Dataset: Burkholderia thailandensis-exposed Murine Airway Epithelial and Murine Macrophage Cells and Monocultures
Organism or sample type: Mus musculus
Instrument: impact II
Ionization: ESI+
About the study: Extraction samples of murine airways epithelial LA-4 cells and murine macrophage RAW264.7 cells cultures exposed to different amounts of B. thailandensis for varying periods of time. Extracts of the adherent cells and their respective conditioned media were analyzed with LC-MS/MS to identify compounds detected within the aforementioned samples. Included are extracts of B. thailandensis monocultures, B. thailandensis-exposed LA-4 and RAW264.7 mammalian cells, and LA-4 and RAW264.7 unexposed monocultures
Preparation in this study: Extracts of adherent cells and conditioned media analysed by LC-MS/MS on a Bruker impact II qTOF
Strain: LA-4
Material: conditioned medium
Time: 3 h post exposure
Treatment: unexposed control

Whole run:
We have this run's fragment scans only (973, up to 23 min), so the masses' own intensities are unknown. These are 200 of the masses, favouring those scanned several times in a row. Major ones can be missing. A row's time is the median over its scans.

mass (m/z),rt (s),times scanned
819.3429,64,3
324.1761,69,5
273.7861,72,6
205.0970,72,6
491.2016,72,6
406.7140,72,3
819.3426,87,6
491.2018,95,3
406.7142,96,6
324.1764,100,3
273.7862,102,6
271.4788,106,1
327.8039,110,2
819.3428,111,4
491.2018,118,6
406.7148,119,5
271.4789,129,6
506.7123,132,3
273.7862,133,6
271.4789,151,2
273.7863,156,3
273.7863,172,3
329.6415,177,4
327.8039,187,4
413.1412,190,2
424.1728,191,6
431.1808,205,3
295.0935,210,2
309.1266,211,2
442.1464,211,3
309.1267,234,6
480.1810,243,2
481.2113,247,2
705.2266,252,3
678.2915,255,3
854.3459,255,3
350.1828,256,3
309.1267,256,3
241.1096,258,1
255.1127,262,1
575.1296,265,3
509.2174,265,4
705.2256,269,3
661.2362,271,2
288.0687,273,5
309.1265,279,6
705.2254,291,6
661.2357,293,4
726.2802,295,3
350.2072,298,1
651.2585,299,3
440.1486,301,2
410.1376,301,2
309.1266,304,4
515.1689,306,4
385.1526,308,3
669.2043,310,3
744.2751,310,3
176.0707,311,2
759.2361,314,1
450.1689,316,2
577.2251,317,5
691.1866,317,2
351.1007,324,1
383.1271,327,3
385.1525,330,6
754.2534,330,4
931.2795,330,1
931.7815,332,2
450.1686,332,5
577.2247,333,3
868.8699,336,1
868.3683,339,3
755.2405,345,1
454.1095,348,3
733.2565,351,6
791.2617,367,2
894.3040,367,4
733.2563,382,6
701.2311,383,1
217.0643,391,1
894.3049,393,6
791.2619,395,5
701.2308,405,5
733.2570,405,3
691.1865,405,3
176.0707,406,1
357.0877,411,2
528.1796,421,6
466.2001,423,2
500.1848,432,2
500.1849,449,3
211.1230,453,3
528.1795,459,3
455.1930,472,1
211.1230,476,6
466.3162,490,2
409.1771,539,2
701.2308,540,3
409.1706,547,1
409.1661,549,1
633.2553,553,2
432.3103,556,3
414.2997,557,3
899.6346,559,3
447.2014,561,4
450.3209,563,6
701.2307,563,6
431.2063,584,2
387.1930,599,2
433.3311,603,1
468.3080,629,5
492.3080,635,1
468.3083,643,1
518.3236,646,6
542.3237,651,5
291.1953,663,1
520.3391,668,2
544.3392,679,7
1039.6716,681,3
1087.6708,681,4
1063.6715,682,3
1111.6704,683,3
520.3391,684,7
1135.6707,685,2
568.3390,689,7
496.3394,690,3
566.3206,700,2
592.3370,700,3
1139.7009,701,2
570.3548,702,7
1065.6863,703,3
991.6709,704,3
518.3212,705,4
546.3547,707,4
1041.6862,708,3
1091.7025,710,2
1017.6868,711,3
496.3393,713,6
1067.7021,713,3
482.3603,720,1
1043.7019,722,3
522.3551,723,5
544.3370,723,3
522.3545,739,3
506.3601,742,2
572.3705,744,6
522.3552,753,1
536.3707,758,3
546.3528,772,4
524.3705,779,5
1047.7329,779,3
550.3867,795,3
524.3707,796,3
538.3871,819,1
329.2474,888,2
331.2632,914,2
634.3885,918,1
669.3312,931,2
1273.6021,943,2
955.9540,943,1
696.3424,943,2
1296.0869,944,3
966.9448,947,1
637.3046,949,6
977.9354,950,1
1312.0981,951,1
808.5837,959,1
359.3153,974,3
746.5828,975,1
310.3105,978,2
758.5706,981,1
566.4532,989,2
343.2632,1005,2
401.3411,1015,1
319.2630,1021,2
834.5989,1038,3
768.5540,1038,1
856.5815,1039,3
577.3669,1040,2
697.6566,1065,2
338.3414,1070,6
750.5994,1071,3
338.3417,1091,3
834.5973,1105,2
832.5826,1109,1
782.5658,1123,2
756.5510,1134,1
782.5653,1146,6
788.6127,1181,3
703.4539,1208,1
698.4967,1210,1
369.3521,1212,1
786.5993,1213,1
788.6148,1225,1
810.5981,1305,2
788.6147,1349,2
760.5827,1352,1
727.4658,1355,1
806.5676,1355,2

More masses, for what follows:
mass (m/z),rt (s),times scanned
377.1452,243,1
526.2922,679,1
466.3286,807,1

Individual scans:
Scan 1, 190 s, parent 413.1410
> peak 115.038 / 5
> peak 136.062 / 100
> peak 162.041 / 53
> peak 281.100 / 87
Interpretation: [M+H]+ of C15H20N6O8, probably N6-Threonylcarbamoyladenosine, CC(O)C(NC(=O)Nc1ncnc2c1ncn2C1OC(CO)C(O)C1O)C(=O)O. Estimated probability 0.76. Class: Purine nucleosides.
Structure candidates for C15H20N6O8 [M+H]+, most likely first: 0.76 N6-Threonylcarbamoyladenosine, CC(O)C(NC(=O)Nc1ncnc2c1ncn2C1OC(CO)C(O)C1O)C(=O)O; 0.24 other
Peaks: 115.038 C5H7O3+; 136.062 C5H6N5+ protonated adenine; 162.041 C6H4N5O+; 281.100 C10H13N6O4+

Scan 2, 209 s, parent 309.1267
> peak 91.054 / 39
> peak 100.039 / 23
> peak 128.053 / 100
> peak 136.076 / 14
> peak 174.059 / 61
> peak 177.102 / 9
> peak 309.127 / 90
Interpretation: [M+H]+ of C15H20N2O3S, probably benzylpenilloic acid, CC1(C)SC(CNC(=O)Cc2ccccc2)NC1C(=O)O. Estimated probability 0.78. Class: Carboxylic acids and derivatives.
Structure candidates for C15H20N2O3S [M+H]+, most likely first: 0.78 benzylpenilloic acid, CC1(C)SC(CNC(=O)Cc2ccccc2)NC1C(=O)O; 0.22 other
Peaks: 91.054 C7H7+ benzyl/tropylium; 100.039 C4H6NO2+; 128.053 C6H10NS+; 136.076 C8H10NO+; 174.059 C7H12NO2S+; 177.102 C10H13N2O+; 309.127 C15H21N2O3S+ (precursor)

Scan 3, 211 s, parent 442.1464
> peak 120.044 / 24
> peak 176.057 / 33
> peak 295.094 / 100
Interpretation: C19H19N7O6, seen as [M+H]+; assigned to folic acid, Nc1nc(=O)c2nc(CNc3ccc(C(=O)NC(CCC(=O)O)C(=O)O)cc3)cnc2[nH]1. Estimated probability 0.98. Class: Carboxylic acids and derivatives.
Structure candidates for C19H19N7O6 [M+H]+, most likely first: 0.98 folic acid, Nc1nc(=O)c2nc(CNc3ccc(C(=O)NC(CCC(=O)O)C(=O)O)cc3)cnc2[nH]1; 0.02 other
Peaks: 120.044 C7H6NO+; 176.057 C7H6N5O+; 295.094 C14H11N6O2+

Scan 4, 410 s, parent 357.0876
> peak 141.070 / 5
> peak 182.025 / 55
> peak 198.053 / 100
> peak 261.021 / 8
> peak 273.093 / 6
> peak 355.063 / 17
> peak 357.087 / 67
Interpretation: Likely Penicillin G, CC1(C)SC2C(NC(=O)Cc3ccccc3)C(=O)N2C1C(=O)O or a close isomer (C16H18N2O4S, [M+Na]+). Estimated probability 0.86. Class: Peptidomimetics.
Peaks: 198.053 C10H9NNaO2+; 261.021 C13H9O4S+; 273.093 C14H18NaO2S+; 357.087 C16H18N2NaO4S+ (precursor)

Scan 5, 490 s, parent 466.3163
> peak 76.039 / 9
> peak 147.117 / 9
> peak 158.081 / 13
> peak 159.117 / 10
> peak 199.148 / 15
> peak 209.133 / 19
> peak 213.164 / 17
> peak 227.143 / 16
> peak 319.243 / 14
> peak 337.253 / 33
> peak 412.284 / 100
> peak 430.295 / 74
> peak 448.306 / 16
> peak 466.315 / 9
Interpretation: [M+H]+, C26H43NO6, CC(CCC(=O)NCC(=O)O)C1CCC2C3C(O)CC4CC(O)CCC4(C)C3CC(O)C12C, glycocholic acid [level 2]. (Steroids and steroid derivatives).
Peaks: 76.039 C2H6NO2+; 147.117 C11H15+; 158.081 C7H12NO3+; 159.117 C12H15+; 199.148 C15H19+; 209.133 C16H17+; 213.164 C16H21+; 227.143 C16H19O+; 319.243 C24H31+; 337.253 C24H33O+; 412.284 C26H38NO3+; 430.295 C26H40NO4+; 448.306 C26H42NO5+; 466.315 C26H44NO6+ (precursor)

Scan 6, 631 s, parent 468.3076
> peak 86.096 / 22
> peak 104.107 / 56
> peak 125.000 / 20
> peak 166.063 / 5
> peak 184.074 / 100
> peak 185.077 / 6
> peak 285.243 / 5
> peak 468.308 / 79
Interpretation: LPC 14:0, C22H46NO7P, [M+H]+; lysophosphatidylcholine by its class-specific fragments.
Peaks: 86.096 C5H12N+; 104.107 C5H14NO+; 125.000 C2H6O4P+; 166.063 C5H13NO3P+; 184.074 C5H15NO4P+; 285.243 C17H33O3+; 468.308 C22H47NO7P+ (precursor)

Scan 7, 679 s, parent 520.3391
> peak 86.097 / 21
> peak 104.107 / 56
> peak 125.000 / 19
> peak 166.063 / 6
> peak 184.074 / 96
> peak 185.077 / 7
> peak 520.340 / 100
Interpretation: lysophosphatidylcholine; LPC 18:2; C26H50NO7P; [M+H]+.
Peaks: 86.097 C5H12N+; 104.107 C5H14NO+; 125.000 C2H6O4P+; 166.063 C5H13NO3P+; 184.074 C5H15NO4P+; 520.340 C26H51NO7P+ (precursor)

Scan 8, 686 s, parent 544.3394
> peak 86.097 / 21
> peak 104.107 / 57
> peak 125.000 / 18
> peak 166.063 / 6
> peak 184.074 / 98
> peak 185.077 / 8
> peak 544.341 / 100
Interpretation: [M+H]+ of LPC 20:4, C28H50NO7P (rule-based lipid annotation). Double-bond position and branching are not determined.
Peaks: 86.097 C5H12N+; 104.107 C5H14NO+; 125.000 C2H6O4P+; 166.063 C5H13NO3P+; 184.074 C5H15NO4P+; 544.341 C28H51NO7P+ (precursor)

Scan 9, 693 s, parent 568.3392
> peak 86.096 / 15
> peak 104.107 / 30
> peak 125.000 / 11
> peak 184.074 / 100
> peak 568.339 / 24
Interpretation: Level 3: LPC 22:6 | C30H50NO7P | [M+H]+.
Peaks: 86.096 C5H12N+; 104.107 C5H14NO+; 125.000 C2H6O4P+; 184.074 C5H15NO4P+; 568.339 C30H51NO7P+ (precursor)

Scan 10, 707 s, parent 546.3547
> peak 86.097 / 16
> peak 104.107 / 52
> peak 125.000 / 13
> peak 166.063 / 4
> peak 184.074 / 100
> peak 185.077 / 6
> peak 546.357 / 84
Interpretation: [M+H]+ of LPC 20:3, C28H52NO7P (rule-based lipid annotation).
Peaks: 86.097 C5H12N+; 104.107 C5H14NO+; 125.000 C2H6O4P+; 166.063 C5H13NO3P+; 184.074 C5H15NO4P+; 546.357 C28H53NO7P+ (precursor)

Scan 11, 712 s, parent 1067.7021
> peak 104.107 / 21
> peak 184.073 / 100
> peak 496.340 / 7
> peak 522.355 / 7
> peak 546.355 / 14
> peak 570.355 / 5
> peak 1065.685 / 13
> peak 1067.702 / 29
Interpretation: Tentatively the lipid LPC 19:2 (C27H52NO7P, [2M+H]+). This ion alone may not settle the call. Estimated probability 0.79.
Peaks: 104.107 C5H14NO+; 184.073 C5H15NO4P+; 496.340 C24H51NO7P+; 1067.702 C54H105N2O14P2+ (precursor)

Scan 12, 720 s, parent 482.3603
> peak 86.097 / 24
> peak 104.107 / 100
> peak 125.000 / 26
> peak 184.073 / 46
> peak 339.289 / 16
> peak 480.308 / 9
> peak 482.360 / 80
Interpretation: Probably LPC O-16:0, C24H52NO6P, as [M+H]+. Estimated probability 0.73.
Peaks: 86.097 C5H12N+; 104.107 C5H14NO+; 125.000 C2H6O4P+; 184.073 C5H15NO4P+; 339.289 C21H39O3+; 482.360 C24H53NO6P+ (precursor)

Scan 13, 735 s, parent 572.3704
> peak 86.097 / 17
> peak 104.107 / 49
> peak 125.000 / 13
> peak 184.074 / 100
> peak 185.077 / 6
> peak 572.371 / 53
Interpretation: Level 3: LPC 22:4 | C30H54NO7P | [M+H]+.
Peaks: 86.097 C5H12N+; 104.107 C5H14NO+; 125.000 C2H6O4P+; 184.074 C5H15NO4P+; 572.371 C30H55NO7P+ (precursor)

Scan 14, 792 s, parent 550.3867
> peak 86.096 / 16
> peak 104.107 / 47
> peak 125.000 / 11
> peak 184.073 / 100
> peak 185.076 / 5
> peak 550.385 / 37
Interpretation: Level 3: LPC 20:1 | C28H56NO7P | [M+H]+. Double-bond position and branching are not determined.
Peaks: 86.096 C5H12N+; 104.107 C5H14NO+; 125.000 C2H6O4P+; 184.073 C5H15NO4P+; 550.385 C28H57NO7P+ (precursor)

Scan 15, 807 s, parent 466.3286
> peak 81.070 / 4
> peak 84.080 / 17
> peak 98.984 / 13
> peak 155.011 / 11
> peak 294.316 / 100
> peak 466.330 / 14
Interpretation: Probably LPE O-18:1, C23H48NO6P, as [M+H]+. Estimated probability 0.78.
Peaks: 81.070 C6H9+; 84.080 C5H10N+; 98.984 H4O4P+; 155.011 C3H8O5P+; 294.316 C20H40N+; 466.330 C23H49NO6P+ (precursor)

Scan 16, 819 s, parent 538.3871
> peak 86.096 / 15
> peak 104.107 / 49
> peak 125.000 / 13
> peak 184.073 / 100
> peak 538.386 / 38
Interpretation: [M+H]+ of LPC 19:0, C27H56NO7P (rule-based lipid annotation).
Peaks: 86.096 C5H12N+; 104.107 C5H14NO+; 125.000 C2H6O4P+; 184.073 C5H15NO4P+; 538.386 C27H57NO7P+ (precursor)

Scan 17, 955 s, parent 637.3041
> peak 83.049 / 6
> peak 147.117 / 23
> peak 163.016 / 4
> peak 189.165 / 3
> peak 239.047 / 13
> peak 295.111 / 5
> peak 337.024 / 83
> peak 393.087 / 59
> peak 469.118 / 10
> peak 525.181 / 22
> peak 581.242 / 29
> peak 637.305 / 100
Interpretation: [M+H]+ of C33H50O8P2; best candidate, uncertain: CC(C)(C)c1ccc(OP2(=O)OCC3(CO2)COP(=O)(Oc2ccc(C(C)(C)C)cc2C(C)(C)C)OC3)c(C(C)(C)C)c1. Estimated probability 0.64.
Structure candidates for C33H50O8P2 [M+H]+, most likely first: 0.64 CC(C)(C)c1ccc(OP2(=O)OCC3(CO2)COP(=O)(Oc2ccc(C(C)(C)C)cc2C(C)(C)C)OC3)c(C(C)(C)C)c1; 0.36 other
Peaks: 83.049 C5H7O+; 147.117 C11H15+; 163.016 C5H8O4P+; 189.165 C14H21+; 239.047 C11H12O4P+; 337.024 C11H15O8P2+; 393.087 C15H23O8P2+; 469.118 C21H27O8P2+; 525.181 C25H35O8P2+; 581.242 C29H43O8P2+; 637.305 C33H51O8P2+ (precursor)

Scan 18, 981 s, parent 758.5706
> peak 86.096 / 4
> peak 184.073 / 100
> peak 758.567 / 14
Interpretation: Probably PC 34:2, C42H80NO8P, as [M+H]+. Estimated probability 0.88.
Peaks: 86.096 C5H12N+; 184.073 C5H15NO4P+; 758.567 C42H81NO8P+ (precursor)

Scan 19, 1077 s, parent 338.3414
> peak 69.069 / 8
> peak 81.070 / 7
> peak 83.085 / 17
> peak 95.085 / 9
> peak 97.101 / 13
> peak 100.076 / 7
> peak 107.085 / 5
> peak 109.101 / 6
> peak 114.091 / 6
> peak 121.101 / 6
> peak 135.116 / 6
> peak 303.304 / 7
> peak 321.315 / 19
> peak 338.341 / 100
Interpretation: C22H43NO, [M+H]+: FA 22:1 amide or an isomer (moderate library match). Class: fatty acid amide.
Peaks: 69.069 C5H9+; 81.070 C6H9+; 83.085 C6H11+; 95.085 C7H11+; 97.101 C7H13+; 100.076 C5H10NO+; 107.085 C8H11+; 109.101 C8H13+; 114.091 C6H12NO+; 121.101 C9H13+; 135.116 C10H15+; 303.304 C22H39+; 321.315 C22H41O+; 338.341 C22H44NO+ (precursor)

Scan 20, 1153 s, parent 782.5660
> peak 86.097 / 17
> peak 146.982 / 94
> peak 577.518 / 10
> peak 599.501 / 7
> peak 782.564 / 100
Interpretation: Lipid PC 34:1 (C42H82NO8P, [M+Na]+); chains and positions are not fixed. Estimated probability 0.91.
Peaks: 86.097 C5H12N+; 146.982 C2H5NaO4P+; 577.518 C35H70NaO4+; 599.501 C37H68NaO4+; 782.564 C42H82NNaO8P+ (precursor)

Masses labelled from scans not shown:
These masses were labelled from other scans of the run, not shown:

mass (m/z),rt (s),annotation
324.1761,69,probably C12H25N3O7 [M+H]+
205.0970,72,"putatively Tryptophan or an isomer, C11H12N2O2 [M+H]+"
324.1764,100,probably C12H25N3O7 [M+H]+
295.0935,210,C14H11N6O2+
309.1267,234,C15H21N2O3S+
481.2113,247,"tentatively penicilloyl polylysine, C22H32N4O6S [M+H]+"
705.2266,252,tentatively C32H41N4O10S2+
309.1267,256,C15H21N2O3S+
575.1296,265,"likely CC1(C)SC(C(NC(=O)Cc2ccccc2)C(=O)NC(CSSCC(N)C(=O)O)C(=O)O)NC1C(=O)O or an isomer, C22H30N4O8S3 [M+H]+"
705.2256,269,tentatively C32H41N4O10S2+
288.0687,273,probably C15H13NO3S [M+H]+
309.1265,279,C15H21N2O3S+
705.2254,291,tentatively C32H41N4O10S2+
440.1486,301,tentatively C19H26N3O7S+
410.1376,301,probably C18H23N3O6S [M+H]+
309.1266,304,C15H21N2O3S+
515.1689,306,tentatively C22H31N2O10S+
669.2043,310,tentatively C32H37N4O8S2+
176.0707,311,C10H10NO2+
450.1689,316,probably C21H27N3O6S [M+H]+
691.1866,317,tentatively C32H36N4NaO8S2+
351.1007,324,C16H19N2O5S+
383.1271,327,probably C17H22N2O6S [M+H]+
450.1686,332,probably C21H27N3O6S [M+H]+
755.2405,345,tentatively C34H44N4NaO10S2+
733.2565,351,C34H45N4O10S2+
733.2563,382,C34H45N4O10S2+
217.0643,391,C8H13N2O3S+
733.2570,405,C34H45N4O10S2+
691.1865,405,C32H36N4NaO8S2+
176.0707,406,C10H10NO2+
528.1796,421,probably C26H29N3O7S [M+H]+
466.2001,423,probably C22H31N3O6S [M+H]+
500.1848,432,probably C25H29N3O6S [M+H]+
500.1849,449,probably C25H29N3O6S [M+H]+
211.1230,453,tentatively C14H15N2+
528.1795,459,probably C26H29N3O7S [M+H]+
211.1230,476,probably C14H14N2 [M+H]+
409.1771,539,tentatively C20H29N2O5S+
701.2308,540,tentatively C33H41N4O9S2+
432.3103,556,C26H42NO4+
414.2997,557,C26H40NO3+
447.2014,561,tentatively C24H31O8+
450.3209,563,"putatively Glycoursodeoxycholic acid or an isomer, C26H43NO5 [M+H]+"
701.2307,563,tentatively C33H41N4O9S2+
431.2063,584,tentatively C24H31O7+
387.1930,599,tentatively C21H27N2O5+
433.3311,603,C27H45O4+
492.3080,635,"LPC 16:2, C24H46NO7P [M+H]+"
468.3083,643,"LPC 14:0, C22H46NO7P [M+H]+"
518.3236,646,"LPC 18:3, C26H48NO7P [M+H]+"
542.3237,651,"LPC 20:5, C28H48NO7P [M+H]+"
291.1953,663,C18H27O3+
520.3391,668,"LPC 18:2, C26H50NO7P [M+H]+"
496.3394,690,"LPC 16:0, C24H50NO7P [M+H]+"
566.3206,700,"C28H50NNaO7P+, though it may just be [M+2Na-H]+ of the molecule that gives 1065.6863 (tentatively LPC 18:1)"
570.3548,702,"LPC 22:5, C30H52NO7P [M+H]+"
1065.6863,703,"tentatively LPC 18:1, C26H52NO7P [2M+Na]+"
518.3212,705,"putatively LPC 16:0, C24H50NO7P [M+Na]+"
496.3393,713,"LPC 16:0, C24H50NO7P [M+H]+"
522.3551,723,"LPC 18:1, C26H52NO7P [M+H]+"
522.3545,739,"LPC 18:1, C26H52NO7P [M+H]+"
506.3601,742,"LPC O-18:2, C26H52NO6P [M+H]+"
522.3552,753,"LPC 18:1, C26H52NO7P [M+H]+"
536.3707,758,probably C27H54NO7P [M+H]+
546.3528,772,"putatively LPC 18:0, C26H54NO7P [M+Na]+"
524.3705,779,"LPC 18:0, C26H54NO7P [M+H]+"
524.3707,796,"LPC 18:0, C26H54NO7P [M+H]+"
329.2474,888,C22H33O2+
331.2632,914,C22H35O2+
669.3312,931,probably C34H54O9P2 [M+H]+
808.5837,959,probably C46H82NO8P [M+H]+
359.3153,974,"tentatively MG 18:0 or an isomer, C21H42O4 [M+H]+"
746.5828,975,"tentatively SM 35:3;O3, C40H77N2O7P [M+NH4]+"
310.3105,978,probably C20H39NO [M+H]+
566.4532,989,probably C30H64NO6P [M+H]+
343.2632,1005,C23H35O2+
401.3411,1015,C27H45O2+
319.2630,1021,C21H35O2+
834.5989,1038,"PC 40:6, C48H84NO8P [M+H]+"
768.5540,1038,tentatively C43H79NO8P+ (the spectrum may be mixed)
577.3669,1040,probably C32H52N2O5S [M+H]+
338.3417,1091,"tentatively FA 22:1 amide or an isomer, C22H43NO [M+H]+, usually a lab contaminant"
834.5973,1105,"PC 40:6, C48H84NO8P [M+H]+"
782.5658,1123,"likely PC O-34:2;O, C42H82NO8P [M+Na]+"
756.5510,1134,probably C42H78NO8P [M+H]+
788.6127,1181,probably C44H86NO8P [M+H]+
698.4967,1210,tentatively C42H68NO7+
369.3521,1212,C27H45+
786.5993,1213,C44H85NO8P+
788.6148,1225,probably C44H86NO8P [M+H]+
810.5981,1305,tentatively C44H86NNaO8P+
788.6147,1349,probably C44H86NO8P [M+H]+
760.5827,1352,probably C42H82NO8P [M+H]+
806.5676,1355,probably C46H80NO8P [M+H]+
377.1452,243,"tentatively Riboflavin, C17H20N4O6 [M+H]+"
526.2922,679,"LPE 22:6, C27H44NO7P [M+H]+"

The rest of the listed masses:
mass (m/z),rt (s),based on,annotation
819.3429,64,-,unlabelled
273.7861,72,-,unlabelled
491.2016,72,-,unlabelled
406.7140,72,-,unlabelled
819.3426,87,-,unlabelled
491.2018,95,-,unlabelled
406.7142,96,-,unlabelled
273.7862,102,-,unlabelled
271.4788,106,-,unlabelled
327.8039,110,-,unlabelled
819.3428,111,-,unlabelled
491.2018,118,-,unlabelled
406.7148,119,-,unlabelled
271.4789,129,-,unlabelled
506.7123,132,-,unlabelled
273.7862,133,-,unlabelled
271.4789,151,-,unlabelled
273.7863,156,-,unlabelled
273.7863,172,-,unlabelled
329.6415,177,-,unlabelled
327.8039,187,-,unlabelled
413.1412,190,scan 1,"likely N6-Threonylcarbamoyladenosine, C15H20N6O8 [M+H]+"
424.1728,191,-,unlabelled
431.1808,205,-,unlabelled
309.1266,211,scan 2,"likely benzylpenilloic acid, C15H20N2O3S [M+H]+"
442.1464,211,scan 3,"folic acid, C19H19N7O6 [M+H]+"
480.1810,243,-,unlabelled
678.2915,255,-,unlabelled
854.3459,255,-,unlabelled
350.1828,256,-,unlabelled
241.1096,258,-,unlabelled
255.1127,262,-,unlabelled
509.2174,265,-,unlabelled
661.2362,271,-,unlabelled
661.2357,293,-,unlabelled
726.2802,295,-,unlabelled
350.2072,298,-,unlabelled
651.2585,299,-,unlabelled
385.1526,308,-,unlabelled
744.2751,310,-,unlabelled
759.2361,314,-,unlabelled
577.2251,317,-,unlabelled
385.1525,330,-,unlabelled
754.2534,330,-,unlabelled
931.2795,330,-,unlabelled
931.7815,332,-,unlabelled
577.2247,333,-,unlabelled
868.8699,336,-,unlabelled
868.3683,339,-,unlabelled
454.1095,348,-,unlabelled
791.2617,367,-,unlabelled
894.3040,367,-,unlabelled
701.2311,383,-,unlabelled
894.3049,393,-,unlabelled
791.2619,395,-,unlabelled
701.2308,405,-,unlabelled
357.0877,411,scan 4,"likely Penicillin G or an isomer, C16H18N2O4S [M+Na]+"
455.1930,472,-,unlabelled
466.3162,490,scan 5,"putatively glycocholic acid, C26H43NO6 [M+H]+"
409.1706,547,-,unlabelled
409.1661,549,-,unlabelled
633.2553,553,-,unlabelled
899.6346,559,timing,probably [2M+H]+ of the molecule that gives 450.3209 (putatively Glycoursodeoxycholic acid or an isomer)
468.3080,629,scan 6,"LPC 14:0, C22H46NO7P [M+H]+"
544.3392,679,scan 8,"LPC 20:4, C28H50NO7P [M+H]+"
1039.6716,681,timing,probably [2M+H]+ of the molecule that gives 520.3391 (LPC 18:2)
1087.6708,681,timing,probably [2M+H]+ of the molecule that gives 544.3392 (LPC 20:4)
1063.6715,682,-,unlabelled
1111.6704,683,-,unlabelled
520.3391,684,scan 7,"LPC 18:2, C26H50NO7P [M+H]+"
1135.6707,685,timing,probably [2M+H]+ of the molecule that gives 568.3390 (LPC 22:6)
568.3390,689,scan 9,"LPC 22:6, C30H50NO7P [M+H]+"
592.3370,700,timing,probably [M+Na]+ of the molecule that gives 570.3548 (LPC 22:5)
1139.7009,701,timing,probably [2M+H]+ of the molecule that gives 570.3548 (LPC 22:5)
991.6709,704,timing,probably [2M+H]+ of the molecule that gives 518.3212 (putatively LPC 16:0)
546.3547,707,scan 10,"LPC 20:3, C28H52NO7P [M+H]+"
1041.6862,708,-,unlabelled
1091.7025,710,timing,probably [2M+H]+ of the molecule that gives 546.3547 (LPC 20:3)
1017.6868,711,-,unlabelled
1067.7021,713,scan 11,"tentatively LPC 19:2, C27H52NO7P [2M+H]+"
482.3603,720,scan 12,"likely LPC O-16:0, C24H52NO6P [M+H]+"
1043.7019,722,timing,probably [2M+H]+ of the molecule that gives 522.3551 (LPC 18:1)
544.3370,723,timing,probably [M+Na]+ of the molecule that gives 522.3551 (LPC 18:1)
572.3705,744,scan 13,"LPC 22:4, C30H54NO7P [M+H]+"
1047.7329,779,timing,probably [2M+H]+ of the molecule that gives 524.3705 (LPC 18:0)
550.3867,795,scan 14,"LPC 20:1, C28H56NO7P [M+H]+"
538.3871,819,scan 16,"LPC 19:0, C27H56NO7P [M+H]+"
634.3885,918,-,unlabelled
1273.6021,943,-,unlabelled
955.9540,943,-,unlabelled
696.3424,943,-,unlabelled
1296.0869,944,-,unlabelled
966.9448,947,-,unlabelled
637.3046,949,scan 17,"tentatively CC(C)(C)c1ccc(OP2(=O)OCC3(CO2)COP(=O)(Oc2ccc(C(C)(C)C)cc2C(C)(C)C)OC3)c(C(C)(C)C)c1, C33H50O8P2 [M+H]+, usually a lab contaminant"
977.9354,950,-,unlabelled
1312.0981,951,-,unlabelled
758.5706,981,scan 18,"likely PC 34:2, C42H80NO8P [M+H]+"
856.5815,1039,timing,probably [M+Na]+ of the molecule that gives 834.5989 (PC 40:6)
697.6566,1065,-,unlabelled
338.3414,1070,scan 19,"tentatively FA 22:1 amide or an isomer, C22H43NO [M+H]+, usually a lab contaminant"
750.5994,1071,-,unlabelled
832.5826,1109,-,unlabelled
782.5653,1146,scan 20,"PC 34:1, C42H82NO8P [M+Na]+"
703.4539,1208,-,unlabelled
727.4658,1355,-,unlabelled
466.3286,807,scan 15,"likely LPE O-18:1, C23H48NO6P [M+H]+"

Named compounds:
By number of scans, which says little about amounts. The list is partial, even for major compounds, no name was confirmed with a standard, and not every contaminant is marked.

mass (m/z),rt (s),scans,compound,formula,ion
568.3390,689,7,LPC 22:6,C30H50NO7P,[M+H]+
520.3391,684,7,LPC 18:2,C26H50NO7P,[M+H]+
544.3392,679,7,LPC 20:4,C28H50NO7P,[M+H]+
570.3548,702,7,LPC 22:5,C30H52NO7P,[M+H]+
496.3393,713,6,LPC 16:0,C24H50NO7P,[M+H]+
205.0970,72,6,putatively Tryptophan or an isomer,C11H12N2O2,[M+H]+
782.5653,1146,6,PC 34:1,C42H82NO8P,[M+Na]+
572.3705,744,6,LPC 22:4,C30H54NO7P,[M+H]+
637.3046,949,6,"tentatively CC(C)(C)c1ccc(OP2(=O)OCC3(CO2)COP(=O)(Oc2ccc(C(C)(C)C)cc2C(C)(C)C)OC3)c(C(C)(C)C)c1, usually a lab contaminant",C33H50O8P2,[M+H]+
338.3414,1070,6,"tentatively FA 22:1 amide or an isomer, usually a lab contaminant",C22H43NO,[M+H]+
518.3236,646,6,LPC 18:3,C26H48NO7P,[M+H]+
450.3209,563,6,putatively Glycoursodeoxycholic acid or an isomer,C26H43NO5,[M+H]+
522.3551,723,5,LPC 18:1,C26H52NO7P,[M+H]+
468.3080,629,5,LPC 14:0,C22H46NO7P,[M+H]+
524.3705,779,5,LPC 18:0,C26H54NO7P,[M+H]+
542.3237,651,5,LPC 20:5,C28H48NO7P,[M+H]+
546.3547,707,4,LPC 20:3,C28H52NO7P,[M+H]+
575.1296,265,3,likely CC1(C)SC(C(NC(=O)Cc2ccccc2)C(=O)NC(CSSCC(N)C(=O)O)C(=O)O)NC1C(=O)O or an isomer,C22H30N4O8S3,[M+H]+
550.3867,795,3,LPC 20:1,C28H56NO7P,[M+H]+
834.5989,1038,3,PC 40:6,C48H84NO8P,[M+H]+
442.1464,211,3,folic acid,C19H19N7O6,[M+H]+
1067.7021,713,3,tentatively LPC 19:2,C27H52NO7P,[2M+H]+
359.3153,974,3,tentatively MG 18:0 or an isomer,C21H42O4,[M+H]+
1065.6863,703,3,tentatively LPC 18:1,C26H52NO7P,[2M+Na]+
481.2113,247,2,tentatively penicilloyl polylysine,C22H32N4O6S,[M+H]+
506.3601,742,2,LPC O-18:2,C26H52NO6P,[M+H]+
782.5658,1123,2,likely PC O-34:2;O,C42H82NO8P,[M+Na]+
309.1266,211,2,likely benzylpenilloic acid,C15H20N2O3S,[M+H]+
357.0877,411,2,likely Penicillin G or an isomer,C16H18N2O4S,[M+Na]+
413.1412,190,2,likely N6-Threonylcarbamoyladenosine,C15H20N6O8,[M+H]+
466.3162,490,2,putatively glycocholic acid,C26H43NO6,[M+H]+
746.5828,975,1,tentatively SM 35:3;O3,C40H77N2O7P,[M+NH4]+
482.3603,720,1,likely LPC O-16:0,C24H52NO6P,[M+H]+
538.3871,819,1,LPC 19:0,C27H56NO7P,[M+H]+
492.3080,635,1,LPC 16:2,C24H46NO7P,[M+H]+
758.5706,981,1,likely PC 34:2,C42H80NO8P,[M+H]+
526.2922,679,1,LPE 22:6,C27H44NO7P,[M+H]+
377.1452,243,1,tentatively Riboflavin,C17H20N4O6,[M+H]+
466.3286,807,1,likely LPE O-18:1,C23H48NO6P,[M+H]+